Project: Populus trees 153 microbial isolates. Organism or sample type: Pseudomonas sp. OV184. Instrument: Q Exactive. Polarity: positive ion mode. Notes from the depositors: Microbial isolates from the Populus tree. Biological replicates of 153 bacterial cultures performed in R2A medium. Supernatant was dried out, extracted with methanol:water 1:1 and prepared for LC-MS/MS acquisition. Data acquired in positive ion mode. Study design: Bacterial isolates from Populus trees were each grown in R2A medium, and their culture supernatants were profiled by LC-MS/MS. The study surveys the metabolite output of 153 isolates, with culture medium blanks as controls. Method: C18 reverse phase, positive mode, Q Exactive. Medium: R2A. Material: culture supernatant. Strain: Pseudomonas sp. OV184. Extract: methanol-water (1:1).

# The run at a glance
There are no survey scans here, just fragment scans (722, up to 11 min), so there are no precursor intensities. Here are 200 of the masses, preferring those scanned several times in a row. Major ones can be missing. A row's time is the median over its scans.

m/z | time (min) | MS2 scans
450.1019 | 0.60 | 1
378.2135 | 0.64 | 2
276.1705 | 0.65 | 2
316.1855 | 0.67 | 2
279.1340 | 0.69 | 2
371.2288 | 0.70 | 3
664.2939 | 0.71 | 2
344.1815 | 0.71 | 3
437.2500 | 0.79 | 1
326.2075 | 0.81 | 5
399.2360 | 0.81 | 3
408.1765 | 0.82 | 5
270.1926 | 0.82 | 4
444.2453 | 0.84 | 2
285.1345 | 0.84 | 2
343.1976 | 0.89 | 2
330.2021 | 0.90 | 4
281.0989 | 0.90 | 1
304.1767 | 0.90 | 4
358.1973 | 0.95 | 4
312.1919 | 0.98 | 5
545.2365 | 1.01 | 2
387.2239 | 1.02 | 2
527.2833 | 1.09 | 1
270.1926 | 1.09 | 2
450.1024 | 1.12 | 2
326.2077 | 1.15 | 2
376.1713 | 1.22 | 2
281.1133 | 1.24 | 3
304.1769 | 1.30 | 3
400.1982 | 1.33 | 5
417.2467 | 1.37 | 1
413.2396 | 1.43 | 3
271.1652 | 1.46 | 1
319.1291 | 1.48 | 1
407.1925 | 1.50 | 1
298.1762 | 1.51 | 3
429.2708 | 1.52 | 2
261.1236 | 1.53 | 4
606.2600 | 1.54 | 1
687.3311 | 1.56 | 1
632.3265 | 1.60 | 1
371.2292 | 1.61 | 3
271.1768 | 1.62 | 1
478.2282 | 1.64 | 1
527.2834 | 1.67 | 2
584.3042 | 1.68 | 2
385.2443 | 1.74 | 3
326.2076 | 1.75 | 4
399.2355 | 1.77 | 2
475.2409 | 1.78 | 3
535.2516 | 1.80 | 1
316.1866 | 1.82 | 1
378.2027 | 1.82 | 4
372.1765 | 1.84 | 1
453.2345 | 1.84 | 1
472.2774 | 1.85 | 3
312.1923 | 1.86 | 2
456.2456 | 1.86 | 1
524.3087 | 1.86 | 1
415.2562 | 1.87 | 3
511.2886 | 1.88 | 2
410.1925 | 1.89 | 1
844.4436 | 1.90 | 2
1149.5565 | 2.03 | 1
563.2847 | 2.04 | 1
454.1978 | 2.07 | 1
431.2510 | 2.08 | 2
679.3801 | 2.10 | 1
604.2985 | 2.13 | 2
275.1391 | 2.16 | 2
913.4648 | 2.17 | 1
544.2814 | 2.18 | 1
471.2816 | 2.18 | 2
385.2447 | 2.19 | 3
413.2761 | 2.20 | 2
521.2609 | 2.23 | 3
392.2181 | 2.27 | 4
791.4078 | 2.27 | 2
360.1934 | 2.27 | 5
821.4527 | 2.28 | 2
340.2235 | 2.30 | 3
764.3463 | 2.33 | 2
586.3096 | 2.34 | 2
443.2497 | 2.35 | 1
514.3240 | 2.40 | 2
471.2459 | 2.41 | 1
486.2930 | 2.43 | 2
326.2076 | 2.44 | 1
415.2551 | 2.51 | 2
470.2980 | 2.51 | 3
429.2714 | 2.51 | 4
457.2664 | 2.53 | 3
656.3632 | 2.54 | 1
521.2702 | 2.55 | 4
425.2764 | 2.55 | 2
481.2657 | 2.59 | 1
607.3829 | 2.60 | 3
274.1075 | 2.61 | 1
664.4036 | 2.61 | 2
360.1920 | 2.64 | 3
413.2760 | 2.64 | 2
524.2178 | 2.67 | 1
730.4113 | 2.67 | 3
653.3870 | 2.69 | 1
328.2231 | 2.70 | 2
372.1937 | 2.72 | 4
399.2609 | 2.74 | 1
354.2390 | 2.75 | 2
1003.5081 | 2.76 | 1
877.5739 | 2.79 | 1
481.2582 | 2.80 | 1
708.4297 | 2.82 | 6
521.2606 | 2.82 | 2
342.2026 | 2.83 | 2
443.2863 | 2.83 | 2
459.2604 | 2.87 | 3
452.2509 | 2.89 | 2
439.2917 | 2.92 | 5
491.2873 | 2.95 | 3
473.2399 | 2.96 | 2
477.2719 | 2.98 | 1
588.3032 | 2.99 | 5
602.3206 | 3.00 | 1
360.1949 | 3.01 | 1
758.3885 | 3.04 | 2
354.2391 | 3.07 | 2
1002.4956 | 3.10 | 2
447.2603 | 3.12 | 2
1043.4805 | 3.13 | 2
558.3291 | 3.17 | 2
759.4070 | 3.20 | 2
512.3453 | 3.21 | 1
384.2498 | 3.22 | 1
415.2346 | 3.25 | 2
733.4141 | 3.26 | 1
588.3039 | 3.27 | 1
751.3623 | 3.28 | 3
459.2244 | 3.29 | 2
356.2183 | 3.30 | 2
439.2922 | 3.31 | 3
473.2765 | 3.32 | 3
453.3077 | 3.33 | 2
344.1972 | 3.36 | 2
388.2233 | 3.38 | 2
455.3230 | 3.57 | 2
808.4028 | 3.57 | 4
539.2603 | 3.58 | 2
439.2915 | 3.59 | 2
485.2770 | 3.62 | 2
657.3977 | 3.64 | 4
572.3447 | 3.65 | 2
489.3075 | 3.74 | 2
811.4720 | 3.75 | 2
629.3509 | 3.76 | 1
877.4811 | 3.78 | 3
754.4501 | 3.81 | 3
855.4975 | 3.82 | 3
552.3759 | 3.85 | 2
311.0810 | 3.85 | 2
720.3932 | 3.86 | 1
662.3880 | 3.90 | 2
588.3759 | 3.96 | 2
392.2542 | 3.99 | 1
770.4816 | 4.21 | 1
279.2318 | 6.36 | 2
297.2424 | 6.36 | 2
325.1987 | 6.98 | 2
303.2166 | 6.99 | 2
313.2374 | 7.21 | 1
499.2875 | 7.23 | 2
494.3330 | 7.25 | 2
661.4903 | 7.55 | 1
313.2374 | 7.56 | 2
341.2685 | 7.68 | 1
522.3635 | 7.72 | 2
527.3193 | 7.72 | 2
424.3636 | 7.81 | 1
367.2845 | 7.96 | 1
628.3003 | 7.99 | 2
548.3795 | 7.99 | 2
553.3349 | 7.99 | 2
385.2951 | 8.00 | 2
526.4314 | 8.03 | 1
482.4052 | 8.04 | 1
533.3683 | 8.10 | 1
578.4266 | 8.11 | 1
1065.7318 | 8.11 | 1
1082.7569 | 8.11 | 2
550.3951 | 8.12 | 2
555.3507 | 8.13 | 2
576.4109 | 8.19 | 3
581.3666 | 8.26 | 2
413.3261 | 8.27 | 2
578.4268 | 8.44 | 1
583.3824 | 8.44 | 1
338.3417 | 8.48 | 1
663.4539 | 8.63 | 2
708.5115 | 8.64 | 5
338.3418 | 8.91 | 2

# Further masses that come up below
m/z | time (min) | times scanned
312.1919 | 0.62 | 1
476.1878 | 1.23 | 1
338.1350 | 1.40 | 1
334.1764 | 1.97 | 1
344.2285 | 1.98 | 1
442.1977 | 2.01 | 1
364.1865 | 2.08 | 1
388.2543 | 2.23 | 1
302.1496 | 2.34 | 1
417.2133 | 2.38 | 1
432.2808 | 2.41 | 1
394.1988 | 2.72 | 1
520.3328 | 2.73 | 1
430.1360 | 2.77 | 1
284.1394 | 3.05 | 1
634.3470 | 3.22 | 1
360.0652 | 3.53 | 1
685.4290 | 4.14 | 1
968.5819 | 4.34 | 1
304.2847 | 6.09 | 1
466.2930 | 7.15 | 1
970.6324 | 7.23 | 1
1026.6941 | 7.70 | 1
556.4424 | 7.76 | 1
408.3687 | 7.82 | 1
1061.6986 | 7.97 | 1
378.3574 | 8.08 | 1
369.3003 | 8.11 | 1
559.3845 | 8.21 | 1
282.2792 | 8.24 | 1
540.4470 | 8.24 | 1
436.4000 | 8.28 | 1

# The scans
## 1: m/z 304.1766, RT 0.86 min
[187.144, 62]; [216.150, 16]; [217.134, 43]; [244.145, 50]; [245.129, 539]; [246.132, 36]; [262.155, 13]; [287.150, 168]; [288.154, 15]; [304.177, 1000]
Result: Tentatively N=C(N)NCCCC1NC(=O)C(Cc2ccccc2)NC1=O or a related isomer (C15H21N5O2, [M+H]+). Likely class: Carboxylic acids and derivatives.
Assigned peaks: 187.144 C9H19N2O2+ | 217.134 C13H17N2O+ | 244.145 C14H18N3O+ | 245.129 C14H17N2O2+ | 287.150 C15H19N4O2+ | 304.177 C15H22N5O2+ (precursor)

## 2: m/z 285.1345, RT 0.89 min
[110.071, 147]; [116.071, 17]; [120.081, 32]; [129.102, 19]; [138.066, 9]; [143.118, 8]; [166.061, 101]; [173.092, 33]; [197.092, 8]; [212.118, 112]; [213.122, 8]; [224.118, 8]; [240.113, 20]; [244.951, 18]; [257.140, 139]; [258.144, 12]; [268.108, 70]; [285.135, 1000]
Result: Tentatively CYCLO(-HIS-PHE), O=C1NC(Cc2cnc[nH]2)C(=O)NC1Cc1ccccc1 or a related isomer (C15H16N4O2, [M+H]+). Likely class: Carboxylic acids and derivatives.
Assigned peaks: 110.071 C5H8N3+ | 116.071 C5H10NO2+ | 120.081 C8H10N+ | 138.066 C6H8N3O+ | 166.061 C7H8N3O2+ | 212.118 C13H14N3+ | 224.118 C14H14N3+ | 240.113 C14H14N3O+ | 257.140 C14H17N4O+ | 268.108 C15H14N3O2+ | 285.135 C15H17N4O2+ (precursor)

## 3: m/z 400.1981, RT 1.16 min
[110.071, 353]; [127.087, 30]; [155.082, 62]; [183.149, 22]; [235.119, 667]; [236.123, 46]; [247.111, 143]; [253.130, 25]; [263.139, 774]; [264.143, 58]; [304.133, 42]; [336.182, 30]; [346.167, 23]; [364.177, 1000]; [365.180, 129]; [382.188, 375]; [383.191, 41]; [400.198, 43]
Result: Tentatively NC(Cc1cnc[nH]1)C(=O)N1CCCC1C(=O)NC(Cc1ccccc1)C(=O)O or a related isomer (C20H25N5O4, [M+H]+). Likely class: Polypeptides.
Assigned peaks: 110.071 C5H8N3+ | 155.082 C7H11N2O2+ | 235.119 C11H15N4O2+ | 263.139 C14H19N2O3+ | 364.177 C20H22N5O2+ | 382.188 C20H24N5O3+ | 400.198 C20H26N5O4+ (precursor)

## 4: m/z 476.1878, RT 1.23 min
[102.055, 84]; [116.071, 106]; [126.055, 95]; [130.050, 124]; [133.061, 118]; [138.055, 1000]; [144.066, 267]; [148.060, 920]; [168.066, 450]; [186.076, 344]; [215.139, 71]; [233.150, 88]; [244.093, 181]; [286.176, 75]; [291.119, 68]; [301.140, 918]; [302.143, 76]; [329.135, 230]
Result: [M+H]+ of C19H29N3O11. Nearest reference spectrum (anNAM)-Ae, O=C(NC(CCC(=O)O)C(=O)O)C(C)NC(=O)C(C)OC1C(O)C2COC(O2)C1NC(C)=O; the fit is partial, so an isomer is as likely. Compound class: Carboxylic acids and derivatives.
Assigned peaks: 102.055 C4H8NO2+ | 116.071 C5H10NO2+ | 126.055 C6H8NO2+ | 130.050 C5H8NO3+ | 138.055 C7H8NO2+ | 144.066 C6H10NO3+ | 148.060 C5H10NO4+ | 168.066 C8H10NO3+ | 186.076 C8H12NO4+ | 301.140 C13H21N2O6+ | 329.135 C14H21N2O7+

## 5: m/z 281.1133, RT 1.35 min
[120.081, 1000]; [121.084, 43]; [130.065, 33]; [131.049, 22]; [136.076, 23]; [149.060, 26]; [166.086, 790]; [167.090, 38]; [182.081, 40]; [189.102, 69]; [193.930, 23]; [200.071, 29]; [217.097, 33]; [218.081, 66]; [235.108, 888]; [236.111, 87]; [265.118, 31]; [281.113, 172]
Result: Formula C13H16N2O5, ion [M+H]+. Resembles Asp-Phe (NC(CC(=O)O)C(O)=NC(Cc1ccccc1)C(=O)O) but not peak for peak; possibly an isomer. Class: Organic acids and derivatives > Carboxylic acids and derivatives.
Assigned peaks: 120.081 C8H10N+ | 130.065 C9H8N+ | 131.049 C9H7O+ | 149.060 C9H9O2+ | 166.086 C9H12NO2+ | 200.071 C12H10NO2+ | 217.097 C12H13N2O2+ | 235.108 C12H15N2O3+ | 281.113 C13H17N2O5+ (precursor)

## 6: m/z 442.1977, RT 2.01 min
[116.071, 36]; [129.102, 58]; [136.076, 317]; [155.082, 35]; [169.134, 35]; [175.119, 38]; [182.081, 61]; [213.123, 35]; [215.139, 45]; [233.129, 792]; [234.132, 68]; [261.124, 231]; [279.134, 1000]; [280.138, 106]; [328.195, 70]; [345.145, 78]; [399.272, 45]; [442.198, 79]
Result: Tentatively Pro-Tyr-Tyr, O=C(O)C(Cc1ccc(O)cc1)NC(=O)C(Cc1ccc(O)cc1)NC(=O)C1CCCN1 or a related isomer (C23H27N3O6, [M+H]+). Likely class: Polypeptides.
Assigned peaks: 136.076 C8H10NO+ | 182.081 C9H12NO3+ | 215.139 C10H19N2O3+ | 233.129 C13H17N2O2+ | 261.124 C14H17N2O3+ | 279.134 C14H19N2O4+ | 345.145 C18H21N2O5+ | 442.198 C23H28N3O6+ (precursor)
Ranked candidates for C23H27N3O6 [M+H]+: Pro-Tyr-Tyr, O=C(O)C(Cc1ccc(O)cc1)NC(=O)C(Cc1ccc(O)cc1)NC(=O)C1CCCN1 (0.38) | something else (0.62)

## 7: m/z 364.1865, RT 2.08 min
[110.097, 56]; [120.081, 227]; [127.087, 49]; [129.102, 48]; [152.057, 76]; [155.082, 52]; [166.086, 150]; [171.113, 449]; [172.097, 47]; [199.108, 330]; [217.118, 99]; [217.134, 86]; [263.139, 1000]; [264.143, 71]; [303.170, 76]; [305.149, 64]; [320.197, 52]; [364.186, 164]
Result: Likely Thr-Pro-Phe, CC(O)C(N)C(=O)N1CCCC1C(=O)NC(Cc1ccccc1)C(=O)O or a close isomer (C18H25N3O5, [M+H]+). Likely class: Polypeptides.
Assigned peaks: 110.097 C7H12N+ | 120.081 C8H10N+ | 127.087 C6H11N2O+ | 155.082 C7H11N2O2+ | 166.086 C9H12NO2+ | 171.113 C8H15N2O2+ | 172.097 C8H14NO3+ | 199.108 C9H15N2O3+ | 217.118 C9H17N2O4+ | 217.134 C13H17N2O+ | 263.139 C14H19N2O3+ | 303.170 C17H23N2O3+ | 305.149 C16H21N2O4+ | 320.197 C17H26N3O3+ | 364.186 C18H26N3O5+ (precursor)

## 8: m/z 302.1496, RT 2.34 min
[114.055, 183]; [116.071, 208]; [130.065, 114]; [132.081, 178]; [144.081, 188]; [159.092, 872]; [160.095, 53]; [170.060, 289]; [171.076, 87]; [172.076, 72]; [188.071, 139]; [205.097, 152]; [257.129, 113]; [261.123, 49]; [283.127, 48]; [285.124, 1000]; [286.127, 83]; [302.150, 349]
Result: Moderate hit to trp-pro, C(N)(Cc1c[nH]c2ccccc12)C(=O)N1CCCC1C(=O)O; C16H19N3O3 as [M+H]+. The formula is firmer than the structure. Class: Organic acids and derivatives / Carboxylic acids and derivatives.
Assigned peaks: 132.081 C9H10N+ | 144.081 C10H10N+ | 159.092 C10H11N2+ | 170.060 C11H8NO+ | 257.129 C15H17N2O2+ | 285.124 C16H17N2O3+ | 302.150 C16H20N3O3+ (precursor)

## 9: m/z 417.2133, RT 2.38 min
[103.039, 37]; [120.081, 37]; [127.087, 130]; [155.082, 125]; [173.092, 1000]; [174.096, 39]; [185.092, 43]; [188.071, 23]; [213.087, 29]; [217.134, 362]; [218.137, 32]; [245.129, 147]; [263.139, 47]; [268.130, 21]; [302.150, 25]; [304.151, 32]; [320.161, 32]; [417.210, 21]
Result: Tentatively O=C(O)CNC(=O)C1CCCN1C(=O)C(Cc1ccccc1)NC(=O)C1CCCN1 or a related isomer (C21H28N4O5, [M+H]+).
Assigned peaks: 127.087 C6H11N2O+ | 155.082 C7H11N2O2+ | 173.092 C7H13N2O3+ | 185.092 C8H13N2O3+ | 217.134 C13H17N2O+ | 245.129 C14H17N2O2+ | 263.139 C14H19N2O3+ | 417.210 C21H29N4O5+ (precursor)

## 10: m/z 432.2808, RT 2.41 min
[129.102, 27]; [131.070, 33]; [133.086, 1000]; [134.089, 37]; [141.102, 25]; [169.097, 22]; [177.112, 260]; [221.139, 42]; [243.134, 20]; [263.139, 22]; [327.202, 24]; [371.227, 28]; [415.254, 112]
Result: Nonaethylene glycol, OCCOCCOCCOCCOCCOCCOCCOCCOCCO; C18H38O10, [M+NH4]+. No standard was run. Likely class: Organooxygen compounds.
Assigned peaks: 133.086 C6H13O3+ | 177.112 C8H17O4+ | 221.139 C10H21O5+ | 415.254 C18H39O10+
Ranked candidates for C18H38O10 [M+NH4]+: Nonaethylene glycol, OCCOCCOCCOCCOCCOCCOCCOCCOCCO (0.91) | something else (0.09)

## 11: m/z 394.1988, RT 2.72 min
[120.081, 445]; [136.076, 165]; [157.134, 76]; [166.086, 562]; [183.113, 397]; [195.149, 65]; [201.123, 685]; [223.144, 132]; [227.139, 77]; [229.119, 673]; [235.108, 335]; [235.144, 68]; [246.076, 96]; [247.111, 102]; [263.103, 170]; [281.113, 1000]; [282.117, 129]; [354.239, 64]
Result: Tentatively Leu-Asp-Phe, CC(C)CC(N)C(=O)NC(CC(=O)O)C(=O)NC(Cc1ccccc1)C(=O)O or a related isomer (C19H27N3O6, [M+H]+).
Assigned peaks: 120.081 C8H10N+ | 136.076 C8H10NO+ | 157.134 C8H17N2O+ | 166.086 C9H12NO2+ | 183.113 C9H15N2O2+ | 195.149 C11H19N2O+ | 201.123 C9H17N2O3+ | 223.144 C12H19N2O2+ | 227.139 C11H19N2O3+ | 229.119 C10H17N2O4+ | 235.108 C12H15N2O3+ | 235.144 C13H19N2O2+ | 246.076 C13H12NO4+ | 247.111 C18H15O+ | 263.103 C13H15N2O4+ | 281.113 C13H17N2O5+

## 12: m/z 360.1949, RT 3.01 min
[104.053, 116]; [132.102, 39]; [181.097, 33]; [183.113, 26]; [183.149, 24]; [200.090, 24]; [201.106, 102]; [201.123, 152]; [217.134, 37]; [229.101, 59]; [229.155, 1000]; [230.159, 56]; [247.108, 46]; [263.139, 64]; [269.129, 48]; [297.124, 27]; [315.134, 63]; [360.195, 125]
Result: Tentatively Met-Pro-Ile, CCC(C)C(NC(=O)C1CCCN1C(=O)C(N)CCSC)C(=O)O or a related isomer (C16H29N3O4S, [M+H]+).
Assigned peaks: 104.053 C4H10NS+ | 201.106 C9H17N2OS+ | 201.123 C9H17N2O3+ | 229.101 C10H17N2O2S+ | 229.155 C11H21N2O3+ | 263.139 C14H19N2O3+ | 360.195 C16H30N3O4S+ (precursor)

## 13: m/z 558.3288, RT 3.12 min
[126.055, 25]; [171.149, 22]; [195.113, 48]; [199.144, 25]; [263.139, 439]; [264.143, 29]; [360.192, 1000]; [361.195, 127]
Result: Likely CC(C)C(N)C(=O)NC(C(=O)N1CCCC1C(=O)N1CCCC1C(=O)NC(Cc1ccccc1)C(=O)O)C(C)C or a close isomer (C29H43N5O6, [M+H]+). Likely class: Polypeptides.
Assigned peaks: 195.113 C10H15N2O2+ | 263.139 C14H19N2O3+ | 360.192 C19H26N3O4+

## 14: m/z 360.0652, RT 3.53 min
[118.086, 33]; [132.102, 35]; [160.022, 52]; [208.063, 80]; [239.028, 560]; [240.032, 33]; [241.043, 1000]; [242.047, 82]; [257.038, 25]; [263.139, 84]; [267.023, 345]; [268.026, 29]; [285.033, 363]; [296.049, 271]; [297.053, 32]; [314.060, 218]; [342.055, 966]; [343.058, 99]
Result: [M+H]+ of C16H13N3O5S, probably Indolokine A8, O=C(O)CNC(=O)C1=NC(C(=O)O)=C(c2c[nH]c3ccccc23)SC1. Likely class: Carboxylic acids and derivatives.
Assigned peaks: 160.022 C9H6NS+ | 239.028 C13H7N2OS+ | 241.043 C13H9N2OS+ | 285.033 C14H9N2O3S+ | 296.049 C15H10N3O2S+ | 314.060 C15H12N3O3S+ | 342.055 C16H12N3O4S+
Ranked candidates for C16H13N3O5S [M+H]+: Indolokine A8, O=C(O)CNC(=O)C1=NC(C(=O)O)=C(c2c[nH]c3ccccc23)SC1 (0.74) | something else (0.26)

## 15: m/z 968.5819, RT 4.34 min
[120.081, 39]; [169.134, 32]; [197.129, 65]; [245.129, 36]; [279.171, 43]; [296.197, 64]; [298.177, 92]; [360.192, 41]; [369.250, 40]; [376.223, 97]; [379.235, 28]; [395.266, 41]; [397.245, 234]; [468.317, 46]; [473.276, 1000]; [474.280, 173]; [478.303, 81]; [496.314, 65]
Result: Tentatively CC(C)CC(NC(=O)C(Cc1ccccc1)NC(=O)C1CCCN1C(=O)C1CCCN1C(=O)C(NC(=O)C(NC(=O)C(NC(=O)C1CCCN1C(=O)C(N)C(C)O)C(C)C)C(C)C)C(C)C)C(=O)O or a related isomer (C49H77N9O11, [M+H]+). Likely class: Polypeptides.
Assigned peaks: 197.129 C10H17N2O2+ | 279.171 C15H23N2O3+ | 296.197 C15H26N3O3+ | 298.177 C14H24N3O4+
Ranked candidates for C49H77N9O11 [M+H]+: CC(C)CC(NC(=O)C(Cc1ccccc1)NC(=O)C1CCCN1C(=O)C1CCCN1C(=O)C(NC(=O)C(NC(=O)C(NC(=O)C1CCCN1C(=O)C(N)C(C)O)C(C)C)C(C)C)C(C)C)C(=O)O (0.38) | something else (0.62)

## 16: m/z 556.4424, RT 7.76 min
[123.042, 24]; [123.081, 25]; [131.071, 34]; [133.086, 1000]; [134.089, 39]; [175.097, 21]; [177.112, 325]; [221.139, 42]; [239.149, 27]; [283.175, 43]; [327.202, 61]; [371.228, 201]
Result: Tentatively Octaethylene glycol monododecyl ether, CCCCCCCCCCCCOCCOCCOCCOCCOCCOCCOCCOCCO or a related isomer (C28H58O9, [M+NH4]+). Likely class: Organooxygen compounds.
Assigned peaks: 133.086 C6H13O3+ | 177.112 C8H17O4+ | 221.139 C10H21O5+ | 283.175 C12H27O7+ | 327.202 C14H31O8+ | 371.228 C16H35O9+

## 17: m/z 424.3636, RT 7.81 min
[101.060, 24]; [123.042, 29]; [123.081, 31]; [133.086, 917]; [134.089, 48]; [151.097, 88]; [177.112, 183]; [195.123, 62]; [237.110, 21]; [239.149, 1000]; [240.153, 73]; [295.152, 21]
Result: Likely Laureth-5, CCCCCCCCCCCCOCCOCCOCCOCCOCCO or a close isomer (C22H46O6, [M+NH4]+). Likely class: Organooxygen compounds.
Assigned peaks: 151.097 C6H15O4+ | 195.123 C8H19O5+ | 239.149 C10H23O6+
Ranked candidates for C22H46O6 [M+NH4]+: Laureth-5, CCCCCCCCCCCCOCCOCCOCCOCCOCCO (0.44) | CCCCCCCCCCC(C)OCCOCCOCCOCCOCCO (0.17) | CCCCCCCCCC(CC)OCCOCCOCCOCCOCCO (0.04) | CCCCCCCC(CCCC)OCCOCCOCCOCCOCCO (0.03) | something else (0.32)

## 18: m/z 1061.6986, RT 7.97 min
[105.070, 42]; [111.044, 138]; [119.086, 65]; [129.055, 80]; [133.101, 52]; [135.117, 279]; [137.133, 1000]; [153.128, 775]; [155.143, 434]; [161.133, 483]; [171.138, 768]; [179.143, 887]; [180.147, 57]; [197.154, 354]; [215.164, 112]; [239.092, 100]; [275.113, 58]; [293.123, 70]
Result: Tentatively CCCCC=CCC(CC(=O)OC(CCCCCCCCC)CC(=O)O)OC1OC(C)C(O)C(O)C1O or a related isomer (C28H50O9, [2M+H]+). Likely class: Fatty Acyls. Another ion of the same compound would help confirm this.
Assigned peaks: 105.070 C8H9+ | 111.044 C6H7O2+ | 119.086 C9H11+ | 129.055 C6H9O3+ | 133.101 C10H13+ | 135.117 C10H15+ | 137.133 C10H17+ | 153.128 C10H17O+ | 155.143 C10H19O+ | 161.133 C12H17+ | 171.138 C10H19O2+ | 179.143 C12H19O+ | 197.154 C12H21O2+ | 215.164 C12H23O3+ | 239.092 C12H15O5+ | 275.113 C12H19O7+ | 293.123 C12H21O8+

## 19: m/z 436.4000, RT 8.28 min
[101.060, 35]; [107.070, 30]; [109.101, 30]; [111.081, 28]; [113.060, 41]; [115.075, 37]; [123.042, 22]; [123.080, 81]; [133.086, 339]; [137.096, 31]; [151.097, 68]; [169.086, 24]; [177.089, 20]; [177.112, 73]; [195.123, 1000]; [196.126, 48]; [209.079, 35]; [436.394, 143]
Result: Tentatively 2-[2-[2-(2-hexadecoxyethoxy)ethoxy]ethoxy]ethanol, CCCCCCCCCCCCCCCCOCCOCCOCCOCCO or a related isomer (C24H50O5, [M+NH4]+). Likely class: Organooxygen compounds.
Assigned peaks: 113.060 C6H9O2+ | 123.080 C8H11O+ | 151.097 C6H15O4+ | 195.123 C8H19O5+

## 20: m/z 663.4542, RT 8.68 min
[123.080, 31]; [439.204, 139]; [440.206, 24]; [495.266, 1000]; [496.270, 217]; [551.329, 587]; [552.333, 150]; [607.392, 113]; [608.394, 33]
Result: [M+H]+ of C42H63O4P, probably Tris(2,4-di-tert-butylphenyl)phosphate, CC(C)(C)c1ccc(OP(=O)(Oc2ccc(C(C)(C)C)cc2C(C)(C)C)Oc2ccc(C(C)(C)C)cc2C(C)(C)C)c(C(C)(C)C)c1. Likely class: Organic phosphoric acids and derivatives.
Assigned peaks: 439.204 C26H32O4P+ | 495.266 C30H40O4P+ | 551.329 C34H48O4P+ | 607.392 C38H56O4P+
Ranked candidates for C42H63O4P [M+H]+: Tris(2,4-di-tert-butylphenyl)phosphate, CC(C)(C)c1ccc(OP(=O)(Oc2ccc(C(C)(C)C)cc2C(C)(C)C)Oc2ccc(C(C)(C)C)cc2C(C)(C)C)c(C(C)(C)C)c1 (0.84) | something else (0.16)

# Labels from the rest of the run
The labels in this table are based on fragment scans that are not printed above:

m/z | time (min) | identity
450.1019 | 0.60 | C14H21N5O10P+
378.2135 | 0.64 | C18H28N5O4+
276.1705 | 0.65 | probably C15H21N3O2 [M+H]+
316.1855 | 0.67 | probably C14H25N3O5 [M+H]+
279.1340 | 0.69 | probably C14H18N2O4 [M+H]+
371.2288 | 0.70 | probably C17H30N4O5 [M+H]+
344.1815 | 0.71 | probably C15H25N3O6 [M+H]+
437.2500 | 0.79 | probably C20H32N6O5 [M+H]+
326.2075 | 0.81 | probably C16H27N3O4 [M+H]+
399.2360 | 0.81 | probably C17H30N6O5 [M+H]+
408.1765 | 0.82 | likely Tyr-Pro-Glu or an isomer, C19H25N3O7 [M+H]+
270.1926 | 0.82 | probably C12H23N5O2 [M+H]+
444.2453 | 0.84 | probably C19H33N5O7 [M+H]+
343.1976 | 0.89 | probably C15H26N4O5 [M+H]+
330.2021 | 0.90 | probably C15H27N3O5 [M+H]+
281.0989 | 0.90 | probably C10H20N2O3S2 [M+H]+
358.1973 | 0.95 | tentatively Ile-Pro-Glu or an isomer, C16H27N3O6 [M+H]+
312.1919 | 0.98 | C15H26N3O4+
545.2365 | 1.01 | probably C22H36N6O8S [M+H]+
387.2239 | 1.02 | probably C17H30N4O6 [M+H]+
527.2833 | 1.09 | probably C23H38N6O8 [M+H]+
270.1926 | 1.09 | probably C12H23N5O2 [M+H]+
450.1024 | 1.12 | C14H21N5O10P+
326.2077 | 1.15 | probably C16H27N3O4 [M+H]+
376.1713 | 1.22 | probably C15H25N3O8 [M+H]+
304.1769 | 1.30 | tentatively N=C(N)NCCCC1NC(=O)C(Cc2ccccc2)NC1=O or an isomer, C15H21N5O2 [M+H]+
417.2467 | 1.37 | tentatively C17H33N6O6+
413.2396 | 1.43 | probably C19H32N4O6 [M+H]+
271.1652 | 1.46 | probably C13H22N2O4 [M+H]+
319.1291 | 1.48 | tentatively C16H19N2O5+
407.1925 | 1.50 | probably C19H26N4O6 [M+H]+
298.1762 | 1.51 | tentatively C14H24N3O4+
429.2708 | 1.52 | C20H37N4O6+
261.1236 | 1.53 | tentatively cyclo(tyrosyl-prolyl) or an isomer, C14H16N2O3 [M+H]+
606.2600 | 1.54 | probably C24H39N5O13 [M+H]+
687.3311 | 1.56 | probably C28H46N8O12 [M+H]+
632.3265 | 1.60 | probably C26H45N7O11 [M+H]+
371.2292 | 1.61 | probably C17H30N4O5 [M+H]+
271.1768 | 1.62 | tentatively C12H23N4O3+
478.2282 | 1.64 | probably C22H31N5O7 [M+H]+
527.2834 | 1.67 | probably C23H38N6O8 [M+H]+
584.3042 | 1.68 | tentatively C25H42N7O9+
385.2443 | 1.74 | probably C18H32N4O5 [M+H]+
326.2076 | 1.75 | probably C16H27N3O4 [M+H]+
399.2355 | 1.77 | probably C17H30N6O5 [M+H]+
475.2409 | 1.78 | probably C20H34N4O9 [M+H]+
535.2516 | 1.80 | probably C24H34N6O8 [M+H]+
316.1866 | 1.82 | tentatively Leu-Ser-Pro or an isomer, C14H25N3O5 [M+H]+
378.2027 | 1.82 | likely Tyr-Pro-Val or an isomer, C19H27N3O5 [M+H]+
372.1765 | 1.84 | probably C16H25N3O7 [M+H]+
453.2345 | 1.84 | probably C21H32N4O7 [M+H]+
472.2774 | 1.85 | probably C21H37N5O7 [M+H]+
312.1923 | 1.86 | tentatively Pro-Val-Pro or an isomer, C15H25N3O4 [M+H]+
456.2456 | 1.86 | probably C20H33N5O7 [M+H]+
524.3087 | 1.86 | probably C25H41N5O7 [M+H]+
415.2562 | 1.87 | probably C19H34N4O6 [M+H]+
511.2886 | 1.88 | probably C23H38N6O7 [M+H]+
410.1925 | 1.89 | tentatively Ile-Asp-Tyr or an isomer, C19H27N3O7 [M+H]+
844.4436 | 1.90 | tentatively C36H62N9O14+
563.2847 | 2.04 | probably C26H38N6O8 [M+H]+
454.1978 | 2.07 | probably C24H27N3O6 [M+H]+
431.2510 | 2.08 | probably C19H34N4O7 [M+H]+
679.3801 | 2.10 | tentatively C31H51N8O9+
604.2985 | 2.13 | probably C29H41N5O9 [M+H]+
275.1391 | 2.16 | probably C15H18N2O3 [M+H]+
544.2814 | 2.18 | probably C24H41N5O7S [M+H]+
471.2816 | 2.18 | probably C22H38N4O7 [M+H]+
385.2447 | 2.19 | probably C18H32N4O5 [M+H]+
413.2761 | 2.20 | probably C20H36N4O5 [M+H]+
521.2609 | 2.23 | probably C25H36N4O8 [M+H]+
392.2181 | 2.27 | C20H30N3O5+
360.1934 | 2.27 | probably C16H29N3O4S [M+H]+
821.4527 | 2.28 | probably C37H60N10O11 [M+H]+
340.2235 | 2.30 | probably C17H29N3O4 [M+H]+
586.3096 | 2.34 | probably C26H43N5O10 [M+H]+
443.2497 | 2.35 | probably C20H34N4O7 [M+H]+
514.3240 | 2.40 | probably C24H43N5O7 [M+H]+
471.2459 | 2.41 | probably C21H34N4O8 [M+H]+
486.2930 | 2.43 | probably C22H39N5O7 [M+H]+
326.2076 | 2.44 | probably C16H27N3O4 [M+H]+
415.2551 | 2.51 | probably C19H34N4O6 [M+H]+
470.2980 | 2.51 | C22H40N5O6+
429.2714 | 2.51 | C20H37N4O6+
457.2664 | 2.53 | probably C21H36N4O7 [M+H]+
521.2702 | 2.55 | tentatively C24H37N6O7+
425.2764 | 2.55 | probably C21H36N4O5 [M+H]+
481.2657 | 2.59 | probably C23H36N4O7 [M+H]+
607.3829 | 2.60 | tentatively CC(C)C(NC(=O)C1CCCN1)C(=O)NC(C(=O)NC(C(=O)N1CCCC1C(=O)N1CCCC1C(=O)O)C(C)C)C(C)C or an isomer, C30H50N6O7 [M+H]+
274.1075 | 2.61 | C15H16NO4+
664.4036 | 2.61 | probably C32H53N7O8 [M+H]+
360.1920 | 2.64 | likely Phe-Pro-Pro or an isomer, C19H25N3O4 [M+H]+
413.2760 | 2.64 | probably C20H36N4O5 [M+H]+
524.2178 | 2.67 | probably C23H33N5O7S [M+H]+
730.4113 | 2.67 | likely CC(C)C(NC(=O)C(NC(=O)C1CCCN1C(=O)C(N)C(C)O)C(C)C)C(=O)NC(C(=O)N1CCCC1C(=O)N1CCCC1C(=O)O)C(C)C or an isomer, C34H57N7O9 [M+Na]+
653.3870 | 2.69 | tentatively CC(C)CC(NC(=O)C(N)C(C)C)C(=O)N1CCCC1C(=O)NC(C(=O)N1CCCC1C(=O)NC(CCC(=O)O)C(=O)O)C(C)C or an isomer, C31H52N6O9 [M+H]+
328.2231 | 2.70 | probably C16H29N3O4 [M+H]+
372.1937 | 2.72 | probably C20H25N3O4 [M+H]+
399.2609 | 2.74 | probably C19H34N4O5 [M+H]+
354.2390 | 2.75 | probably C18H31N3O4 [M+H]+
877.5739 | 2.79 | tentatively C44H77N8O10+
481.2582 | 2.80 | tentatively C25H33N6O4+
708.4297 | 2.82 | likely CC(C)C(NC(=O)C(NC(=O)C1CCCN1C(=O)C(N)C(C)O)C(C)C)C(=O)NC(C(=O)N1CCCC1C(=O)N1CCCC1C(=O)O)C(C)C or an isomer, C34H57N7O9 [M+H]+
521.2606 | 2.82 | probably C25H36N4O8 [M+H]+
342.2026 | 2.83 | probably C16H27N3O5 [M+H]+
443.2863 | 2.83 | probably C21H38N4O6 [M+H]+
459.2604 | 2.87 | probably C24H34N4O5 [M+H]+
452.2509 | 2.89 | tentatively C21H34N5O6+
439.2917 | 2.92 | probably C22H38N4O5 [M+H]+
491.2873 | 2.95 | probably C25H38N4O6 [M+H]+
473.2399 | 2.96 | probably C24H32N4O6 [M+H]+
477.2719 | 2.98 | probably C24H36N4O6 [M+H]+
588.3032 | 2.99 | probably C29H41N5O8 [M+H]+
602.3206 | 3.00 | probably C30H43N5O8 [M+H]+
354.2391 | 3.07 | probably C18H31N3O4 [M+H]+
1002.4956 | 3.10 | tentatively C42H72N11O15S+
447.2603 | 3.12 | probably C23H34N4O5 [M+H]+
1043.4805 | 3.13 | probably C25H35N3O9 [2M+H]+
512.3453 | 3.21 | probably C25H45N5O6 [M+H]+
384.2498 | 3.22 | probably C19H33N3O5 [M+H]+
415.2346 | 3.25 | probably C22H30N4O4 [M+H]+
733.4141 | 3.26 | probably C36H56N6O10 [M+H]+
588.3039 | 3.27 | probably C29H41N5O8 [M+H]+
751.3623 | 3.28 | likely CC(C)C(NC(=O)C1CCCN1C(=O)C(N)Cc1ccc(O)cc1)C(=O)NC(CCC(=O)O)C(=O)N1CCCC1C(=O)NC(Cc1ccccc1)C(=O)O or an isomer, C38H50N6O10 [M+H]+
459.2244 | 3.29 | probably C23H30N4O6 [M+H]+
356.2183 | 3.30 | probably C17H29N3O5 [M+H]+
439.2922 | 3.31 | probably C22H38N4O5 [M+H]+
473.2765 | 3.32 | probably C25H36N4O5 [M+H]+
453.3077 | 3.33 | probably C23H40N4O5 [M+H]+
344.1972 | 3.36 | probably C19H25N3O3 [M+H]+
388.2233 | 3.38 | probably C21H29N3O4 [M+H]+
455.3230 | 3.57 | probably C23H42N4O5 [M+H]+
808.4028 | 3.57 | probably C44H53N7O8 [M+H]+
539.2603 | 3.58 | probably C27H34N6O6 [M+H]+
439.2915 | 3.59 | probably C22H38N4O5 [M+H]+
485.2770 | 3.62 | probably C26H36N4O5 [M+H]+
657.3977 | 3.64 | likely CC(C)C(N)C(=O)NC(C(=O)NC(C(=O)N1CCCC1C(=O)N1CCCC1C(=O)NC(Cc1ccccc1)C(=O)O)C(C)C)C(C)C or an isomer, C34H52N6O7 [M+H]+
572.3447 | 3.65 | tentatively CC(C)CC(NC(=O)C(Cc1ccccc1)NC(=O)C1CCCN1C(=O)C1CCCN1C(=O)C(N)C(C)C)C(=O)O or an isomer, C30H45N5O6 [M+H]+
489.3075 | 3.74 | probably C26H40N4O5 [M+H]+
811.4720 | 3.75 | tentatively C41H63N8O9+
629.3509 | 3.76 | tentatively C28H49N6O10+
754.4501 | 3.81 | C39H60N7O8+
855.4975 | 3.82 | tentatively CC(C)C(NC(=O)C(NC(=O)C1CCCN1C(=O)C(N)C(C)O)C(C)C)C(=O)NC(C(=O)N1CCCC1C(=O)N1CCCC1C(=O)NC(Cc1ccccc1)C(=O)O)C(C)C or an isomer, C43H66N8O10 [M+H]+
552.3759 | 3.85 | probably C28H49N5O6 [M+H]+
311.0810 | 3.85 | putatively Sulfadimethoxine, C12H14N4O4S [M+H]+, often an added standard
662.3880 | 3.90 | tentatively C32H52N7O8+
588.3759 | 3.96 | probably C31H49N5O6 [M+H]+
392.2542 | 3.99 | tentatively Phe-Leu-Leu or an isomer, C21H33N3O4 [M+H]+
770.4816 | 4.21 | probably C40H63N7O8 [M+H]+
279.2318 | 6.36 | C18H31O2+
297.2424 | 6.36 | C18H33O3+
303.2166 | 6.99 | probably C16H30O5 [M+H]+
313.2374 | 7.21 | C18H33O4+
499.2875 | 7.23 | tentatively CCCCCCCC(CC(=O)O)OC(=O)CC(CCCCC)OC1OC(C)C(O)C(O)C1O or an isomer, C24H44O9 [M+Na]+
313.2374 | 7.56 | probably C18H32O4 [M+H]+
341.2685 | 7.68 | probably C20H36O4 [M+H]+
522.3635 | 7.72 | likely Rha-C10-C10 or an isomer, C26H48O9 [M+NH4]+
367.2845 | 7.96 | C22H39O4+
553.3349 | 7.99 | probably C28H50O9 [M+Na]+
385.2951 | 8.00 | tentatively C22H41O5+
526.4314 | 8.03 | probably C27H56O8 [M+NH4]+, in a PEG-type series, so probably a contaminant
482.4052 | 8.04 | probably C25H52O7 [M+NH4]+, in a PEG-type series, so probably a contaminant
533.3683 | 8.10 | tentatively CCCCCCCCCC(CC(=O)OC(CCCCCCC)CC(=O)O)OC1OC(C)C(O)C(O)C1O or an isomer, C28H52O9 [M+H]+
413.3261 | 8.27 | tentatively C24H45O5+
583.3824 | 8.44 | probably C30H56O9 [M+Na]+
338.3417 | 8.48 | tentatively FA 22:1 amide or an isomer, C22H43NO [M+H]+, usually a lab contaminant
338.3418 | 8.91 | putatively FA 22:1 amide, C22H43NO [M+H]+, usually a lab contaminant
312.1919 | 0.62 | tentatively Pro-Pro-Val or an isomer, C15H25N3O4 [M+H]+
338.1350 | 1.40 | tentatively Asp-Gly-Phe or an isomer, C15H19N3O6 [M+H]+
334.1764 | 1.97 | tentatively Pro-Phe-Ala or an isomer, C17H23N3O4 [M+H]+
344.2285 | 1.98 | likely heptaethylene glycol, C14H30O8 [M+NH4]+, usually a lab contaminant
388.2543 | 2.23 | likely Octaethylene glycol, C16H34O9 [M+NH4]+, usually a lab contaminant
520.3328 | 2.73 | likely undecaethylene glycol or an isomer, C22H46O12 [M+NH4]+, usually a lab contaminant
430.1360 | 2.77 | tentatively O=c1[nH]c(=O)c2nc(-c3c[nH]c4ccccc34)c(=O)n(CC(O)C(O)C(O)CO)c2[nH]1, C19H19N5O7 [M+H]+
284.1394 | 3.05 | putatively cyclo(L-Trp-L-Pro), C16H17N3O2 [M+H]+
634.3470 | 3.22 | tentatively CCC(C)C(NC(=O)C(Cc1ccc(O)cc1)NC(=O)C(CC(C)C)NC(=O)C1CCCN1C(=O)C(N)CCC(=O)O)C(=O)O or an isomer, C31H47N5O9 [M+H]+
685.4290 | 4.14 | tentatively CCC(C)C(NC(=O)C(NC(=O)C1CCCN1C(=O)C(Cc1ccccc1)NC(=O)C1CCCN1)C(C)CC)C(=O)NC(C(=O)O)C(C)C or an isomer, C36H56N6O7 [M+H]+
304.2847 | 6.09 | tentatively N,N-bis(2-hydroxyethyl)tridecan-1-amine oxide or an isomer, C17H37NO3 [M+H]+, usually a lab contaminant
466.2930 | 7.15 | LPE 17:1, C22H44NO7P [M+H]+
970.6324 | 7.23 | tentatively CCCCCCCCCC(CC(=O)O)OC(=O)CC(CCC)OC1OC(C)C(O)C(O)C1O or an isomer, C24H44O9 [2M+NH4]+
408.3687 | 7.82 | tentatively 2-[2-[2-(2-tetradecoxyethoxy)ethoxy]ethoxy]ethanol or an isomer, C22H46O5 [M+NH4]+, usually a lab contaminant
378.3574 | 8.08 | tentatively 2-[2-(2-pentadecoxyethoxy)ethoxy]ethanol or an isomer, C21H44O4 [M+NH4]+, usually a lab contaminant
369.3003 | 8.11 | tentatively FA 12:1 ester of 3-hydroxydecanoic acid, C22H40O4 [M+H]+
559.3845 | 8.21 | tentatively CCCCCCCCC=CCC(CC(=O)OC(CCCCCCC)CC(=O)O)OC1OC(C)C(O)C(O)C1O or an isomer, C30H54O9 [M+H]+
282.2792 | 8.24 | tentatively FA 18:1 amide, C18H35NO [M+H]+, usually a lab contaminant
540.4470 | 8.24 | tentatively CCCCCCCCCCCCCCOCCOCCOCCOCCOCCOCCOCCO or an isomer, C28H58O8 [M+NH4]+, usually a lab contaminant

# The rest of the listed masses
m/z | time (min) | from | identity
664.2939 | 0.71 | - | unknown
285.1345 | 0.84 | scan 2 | tentatively CYCLO(-HIS-PHE) or an isomer, C15H16N4O2 [M+H]+
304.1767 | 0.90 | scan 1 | tentatively N=C(N)NCCCC1NC(=O)C(Cc2ccccc2)NC1=O or an isomer, C15H21N5O2 [M+H]+
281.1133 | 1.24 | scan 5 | tentatively Asp-Phe or an isomer, C13H16N2O5 [M+H]+
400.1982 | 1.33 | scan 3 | tentatively NC(Cc1cnc[nH]1)C(=O)N1CCCC1C(=O)NC(Cc1ccccc1)C(=O)O or an isomer, C20H25N5O4 [M+H]+
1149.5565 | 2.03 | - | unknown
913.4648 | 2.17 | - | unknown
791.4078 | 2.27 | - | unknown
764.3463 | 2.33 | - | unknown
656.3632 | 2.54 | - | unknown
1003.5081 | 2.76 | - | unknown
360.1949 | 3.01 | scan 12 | tentatively Met-Pro-Ile or an isomer, C16H29N3O4S [M+H]+
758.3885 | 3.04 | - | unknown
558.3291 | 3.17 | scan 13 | likely CC(C)C(N)C(=O)NC(C(=O)N1CCCC1C(=O)N1CCCC1C(=O)NC(Cc1ccccc1)C(=O)O)C(C)C or an isomer, C29H43N5O6 [M+H]+
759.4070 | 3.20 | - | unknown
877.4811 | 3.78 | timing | probably [M+Na]+ of the molecule that gives 855.4975 (C43H66N8O10)
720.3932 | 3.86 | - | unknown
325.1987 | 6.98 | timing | probably [M+Na]+ of the molecule that gives 303.2166 (C16H30O5)
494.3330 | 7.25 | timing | probably [M+NH4]+ of the molecule that gives 499.2875 (C24H44O9)
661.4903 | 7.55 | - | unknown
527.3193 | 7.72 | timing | probably [M+Na]+ of the molecule that gives 522.3635 (likely Rha-C10-C10 or an isomer)
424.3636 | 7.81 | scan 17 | likely Laureth-5 or an isomer, C22H46O6 [M+NH4]+, usually a lab contaminant
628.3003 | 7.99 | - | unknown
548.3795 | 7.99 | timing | probably [M+NH4]+ of the molecule that gives 1061.6986 (C28H50O9)
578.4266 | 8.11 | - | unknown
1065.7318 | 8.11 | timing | probably [2M+H]+ of the molecule that gives 533.3683 (C28H52O9)
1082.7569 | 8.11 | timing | probably [2M+NH4]+ of the molecule that gives 533.3683 (C28H52O9)
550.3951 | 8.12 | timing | probably [M+NH4]+ of the molecule that gives 533.3683 (C28H52O9)
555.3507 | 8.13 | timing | probably [M+Na]+ of the molecule that gives 533.3683 (C28H52O9)
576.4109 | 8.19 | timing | probably [M+NH4]+ of the molecule that gives 559.3845 (C30H54O9)
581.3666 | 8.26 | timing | probably [M+Na]+ of the molecule that gives 559.3845 (C30H54O9)
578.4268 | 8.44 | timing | probably [M+NH4]+ of the molecule that gives 583.3824 (C30H56O9)
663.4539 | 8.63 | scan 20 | likely Tris(2,4-di-tert-butylphenyl)phosphate, C42H63O4P [M+H]+, usually a lab contaminant
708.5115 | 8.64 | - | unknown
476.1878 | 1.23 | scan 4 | tentatively (anNAM)-Ae or an isomer, C19H29N3O11 [M+H]+
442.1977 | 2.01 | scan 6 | tentatively Pro-Tyr-Tyr or an isomer, C23H27N3O6 [M+H]+
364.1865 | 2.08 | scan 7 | likely Thr-Pro-Phe or an isomer, C18H25N3O5 [M+H]+
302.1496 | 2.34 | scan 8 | tentatively trp-pro or an isomer, C16H19N3O3 [M+H]+
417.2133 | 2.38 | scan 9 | tentatively O=C(O)CNC(=O)C1CCCN1C(=O)C(Cc1ccccc1)NC(=O)C1CCCN1 or an isomer, C21H28N4O5 [M+H]+
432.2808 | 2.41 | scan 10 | Nonaethylene glycol, C18H38O10 [M+NH4]+, usually a lab contaminant
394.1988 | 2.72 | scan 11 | tentatively Leu-Asp-Phe or an isomer, C19H27N3O6 [M+H]+
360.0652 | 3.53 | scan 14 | likely Indolokine A8, C16H13N3O5S [M+H]+
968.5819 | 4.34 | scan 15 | tentatively CC(C)CC(NC(=O)C(Cc1ccccc1)NC(=O)C1CCCN1C(=O)C1CCCN1C(=O)C(NC(=O)C(NC(=O)C(NC(=O)C1CCCN1C(=O)C(N)C(C)O)C(C)C)C(C)C)C(C)C)C(=O)O or an isomer, C49H77N9O11 [M+H]+
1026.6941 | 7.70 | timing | probably [2M+NH4]+ of the molecule that gives 522.3635 (likely Rha-C10-C10 or an isomer)
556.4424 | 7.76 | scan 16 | tentatively Octaethylene glycol monododecyl ether or an isomer, C28H58O9 [M+NH4]+, usually a lab contaminant
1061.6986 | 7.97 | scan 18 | tentatively CCCCC=CCC(CC(=O)OC(CCCCCCCCC)CC(=O)O)OC1OC(C)C(O)C(O)C1O or an isomer, C28H50O9 [2M+H]+
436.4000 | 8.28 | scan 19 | tentatively 2-[2-[2-(2-hexadecoxyethoxy)ethoxy]ethoxy]ethanol or an isomer, C24H50O5 [M+NH4]+, usually a lab contaminant

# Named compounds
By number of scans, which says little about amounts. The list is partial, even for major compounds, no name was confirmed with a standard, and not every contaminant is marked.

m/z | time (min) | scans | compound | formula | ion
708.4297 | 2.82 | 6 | likely CC(C)C(NC(=O)C(NC(=O)C1CCCN1C(=O)C(N)C(C)O)C(C)C)C(=O)NC(C(=O)N1CCCC1C(=O)N1CCCC1C(=O)O)C(C)C or an isomer | C34H57N7O9 | [M+H]+
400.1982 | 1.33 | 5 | tentatively NC(Cc1cnc[nH]1)C(=O)N1CCCC1C(=O)NC(Cc1ccccc1)C(=O)O or an isomer | C20H25N5O4 | [M+H]+
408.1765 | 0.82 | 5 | likely Tyr-Pro-Glu or an isomer | C19H25N3O7 | [M+H]+
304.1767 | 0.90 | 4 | tentatively N=C(N)NCCCC1NC(=O)C(Cc2ccccc2)NC1=O or an isomer | C15H21N5O2 | [M+H]+
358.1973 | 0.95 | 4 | tentatively Ile-Pro-Glu or an isomer | C16H27N3O6 | [M+H]+
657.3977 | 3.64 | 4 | likely CC(C)C(N)C(=O)NC(C(=O)NC(C(=O)N1CCCC1C(=O)N1CCCC1C(=O)NC(Cc1ccccc1)C(=O)O)C(C)C)C(C)C or an isomer | C34H52N6O7 | [M+H]+
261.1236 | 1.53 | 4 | tentatively cyclo(tyrosyl-prolyl) or an isomer | C14H16N2O3 | [M+H]+
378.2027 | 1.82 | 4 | likely Tyr-Pro-Val or an isomer | C19H27N3O5 | [M+H]+
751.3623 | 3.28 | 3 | likely CC(C)C(NC(=O)C1CCCN1C(=O)C(N)Cc1ccc(O)cc1)C(=O)NC(CCC(=O)O)C(=O)N1CCCC1C(=O)NC(Cc1ccccc1)C(=O)O or an isomer | C38H50N6O10 | [M+H]+
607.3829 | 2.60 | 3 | tentatively CC(C)C(NC(=O)C1CCCN1)C(=O)NC(C(=O)NC(C(=O)N1CCCC1C(=O)N1CCCC1C(=O)O)C(C)C)C(C)C or an isomer | C30H50N6O7 | [M+H]+
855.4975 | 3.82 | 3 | tentatively CC(C)C(NC(=O)C(NC(=O)C1CCCN1C(=O)C(N)C(C)O)C(C)C)C(=O)NC(C(=O)N1CCCC1C(=O)N1CCCC1C(=O)NC(Cc1ccccc1)C(=O)O)C(C)C or an isomer | C43H66N8O10 | [M+H]+
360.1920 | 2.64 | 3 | likely Phe-Pro-Pro or an isomer | C19H25N3O4 | [M+H]+
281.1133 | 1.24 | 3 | tentatively Asp-Phe or an isomer | C13H16N2O5 | [M+H]+
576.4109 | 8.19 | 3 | tentatively CCCCCCCCC=CCC(CC(=O)OC(CCCCCCC)CC(=O)O)OC1OC(C)C(O)C(O)C1O or an isomer | C30H54O9 | probably [M+NH4]+
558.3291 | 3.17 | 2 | likely CC(C)C(N)C(=O)NC(C(=O)N1CCCC1C(=O)N1CCCC1C(=O)NC(Cc1ccccc1)C(=O)O)C(C)C or an isomer | C29H43N5O6 | [M+H]+
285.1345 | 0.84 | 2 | tentatively CYCLO(-HIS-PHE) or an isomer | C15H16N4O2 | [M+H]+
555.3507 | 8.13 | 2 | tentatively CCCCCCCCCC(CC(=O)OC(CCCCCCC)CC(=O)O)OC1OC(C)C(O)C(O)C1O or an isomer | C28H52O9 | probably [M+Na]+
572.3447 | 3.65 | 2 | tentatively CC(C)CC(NC(=O)C(Cc1ccccc1)NC(=O)C1CCCN1C(=O)C1CCCN1C(=O)C(N)C(C)C)C(=O)O or an isomer | C30H45N5O6 | [M+H]+
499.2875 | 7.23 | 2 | tentatively CCCCCCCC(CC(=O)O)OC(=O)CC(CCCCC)OC1OC(C)C(O)C(O)C1O or an isomer | C24H44O9 | [M+Na]+
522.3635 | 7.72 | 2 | likely Rha-C10-C10 or an isomer | C26H48O9 | [M+NH4]+
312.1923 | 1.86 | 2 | tentatively Pro-Val-Pro or an isomer | C15H25N3O4 | [M+H]+
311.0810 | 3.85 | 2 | putatively Sulfadimethoxine, often an added standard | C12H14N4O4S | [M+H]+
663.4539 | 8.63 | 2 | likely Tris(2,4-di-tert-butylphenyl)phosphate, usually a lab contaminant | C42H63O4P | [M+H]+
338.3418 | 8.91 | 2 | putatively FA 22:1 amide, usually a lab contaminant | C22H43NO | [M+H]+
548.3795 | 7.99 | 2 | tentatively CCCCC=CCC(CC(=O)OC(CCCCCCCCC)CC(=O)O)OC1OC(C)C(O)C(O)C1O or an isomer | C28H50O9 | probably [M+NH4]+
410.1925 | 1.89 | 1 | tentatively Ile-Asp-Tyr or an isomer | C19H27N3O7 | [M+H]+
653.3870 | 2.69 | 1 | tentatively CC(C)CC(NC(=O)C(N)C(C)C)C(=O)N1CCCC1C(=O)NC(C(=O)N1CCCC1C(=O)NC(CCC(=O)O)C(=O)O)C(C)C or an isomer | C31H52N6O9 | [M+H]+
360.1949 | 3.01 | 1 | tentatively Met-Pro-Ile or an isomer | C16H29N3O4S | [M+H]+
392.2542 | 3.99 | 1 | tentatively Phe-Leu-Leu or an isomer | C21H33N3O4 | [M+H]+
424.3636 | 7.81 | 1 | likely Laureth-5 or an isomer, usually a lab contaminant | C22H46O6 | [M+NH4]+
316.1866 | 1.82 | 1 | tentatively Leu-Ser-Pro or an isomer | C14H25N3O5 | [M+H]+
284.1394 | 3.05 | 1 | putatively cyclo(L-Trp-L-Pro) | C16H17N3O2 | [M+H]+
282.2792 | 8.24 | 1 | tentatively FA 18:1 amide, usually a lab contaminant | C18H35NO | [M+H]+
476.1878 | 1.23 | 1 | tentatively (anNAM)-Ae or an isomer | C19H29N3O11 | [M+H]+
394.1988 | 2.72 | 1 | tentatively Leu-Asp-Phe or an isomer | C19H27N3O6 | [M+H]+
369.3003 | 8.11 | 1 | tentatively FA 12:1 ester of 3-hydroxydecanoic acid | C22H40O4 | [M+H]+
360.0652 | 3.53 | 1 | likely Indolokine A8 | C16H13N3O5S | [M+H]+
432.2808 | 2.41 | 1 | Nonaethylene glycol, usually a lab contaminant | C18H38O10 | [M+NH4]+
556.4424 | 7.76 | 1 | tentatively Octaethylene glycol monododecyl ether or an isomer, usually a lab contaminant | C28H58O9 | [M+NH4]+
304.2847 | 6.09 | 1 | tentatively N,N-bis(2-hydroxyethyl)tridecan-1-amine oxide or an isomer, usually a lab contaminant | C17H37NO3 | [M+H]+
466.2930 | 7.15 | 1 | LPE 17:1 | C22H44NO7P | [M+H]+
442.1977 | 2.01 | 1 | tentatively Pro-Tyr-Tyr or an isomer | C23H27N3O6 | [M+H]+
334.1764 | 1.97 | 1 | tentatively Pro-Phe-Ala or an isomer | C17H23N3O4 | [M+H]+
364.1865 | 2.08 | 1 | likely Thr-Pro-Phe or an isomer | C18H25N3O5 | [M+H]+
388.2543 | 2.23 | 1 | likely Octaethylene glycol, usually a lab contaminant | C16H34O9 | [M+NH4]+
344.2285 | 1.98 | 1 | likely heptaethylene glycol, usually a lab contaminant | C14H30O8 | [M+NH4]+
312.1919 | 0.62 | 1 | tentatively Pro-Pro-Val or an isomer | C15H25N3O4 | [M+H]+
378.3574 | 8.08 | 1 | tentatively 2-[2-(2-pentadecoxyethoxy)ethoxy]ethanol or an isomer, usually a lab contaminant | C21H44O4 | [M+NH4]+
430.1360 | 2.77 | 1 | tentatively O=c1[nH]c(=O)c2nc(-c3c[nH]c4ccccc34)c(=O)n(CC(O)C(O)C(O)CO)c2[nH]1 | C19H19N5O7 | [M+H]+
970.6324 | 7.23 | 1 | tentatively CCCCCCCCCC(CC(=O)O)OC(=O)CC(CCC)OC1OC(C)C(O)C(O)C1O or an isomer | C24H44O9 | [2M+NH4]+
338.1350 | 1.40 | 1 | tentatively Asp-Gly-Phe or an isomer | C15H19N3O6 | [M+H]+
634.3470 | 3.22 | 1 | tentatively CCC(C)C(NC(=O)C(Cc1ccc(O)cc1)NC(=O)C(CC(C)C)NC(=O)C1CCCN1C(=O)C(N)CCC(=O)O)C(=O)O or an isomer | C31H47N5O9 | [M+H]+
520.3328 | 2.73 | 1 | likely undecaethylene glycol or an isomer, usually a lab contaminant | C22H46O12 | [M+NH4]+
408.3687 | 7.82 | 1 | tentatively 2-[2-[2-(2-tetradecoxyethoxy)ethoxy]ethoxy]ethanol or an isomer, usually a lab contaminant | C22H46O5 | [M+NH4]+
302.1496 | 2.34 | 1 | tentatively trp-pro or an isomer | C16H19N3O3 | [M+H]+
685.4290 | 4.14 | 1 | tentatively CCC(C)C(NC(=O)C(NC(=O)C1CCCN1C(=O)C(Cc1ccccc1)NC(=O)C1CCCN1)C(C)CC)C(=O)NC(C(=O)O)C(C)C or an isomer | C36H56N6O7 | [M+H]+
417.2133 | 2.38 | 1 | tentatively O=C(O)CNC(=O)C1CCCN1C(=O)C(Cc1ccccc1)NC(=O)C1CCCN1 or an isomer | C21H28N4O5 | [M+H]+
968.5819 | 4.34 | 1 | tentatively CC(C)CC(NC(=O)C(Cc1ccccc1)NC(=O)C1CCCN1C(=O)C1CCCN1C(=O)C(NC(=O)C(NC(=O)C(NC(=O)C1CCCN1C(=O)C(N)C(C)O)C(C)C)C(C)C)C(C)C)C(=O)O or an isomer | C49H77N9O11 | [M+H]+
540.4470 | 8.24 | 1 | tentatively CCCCCCCCCCCCCCOCCOCCOCCOCCOCCOCCOCCO or an isomer, usually a lab contaminant | C28H58O8 | [M+NH4]+
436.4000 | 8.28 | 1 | tentatively 2-[2-[2-(2-hexadecoxyethoxy)ethoxy]ethoxy]ethanol or an isomer, usually a lab contaminant | C24H50O5 | [M+NH4]+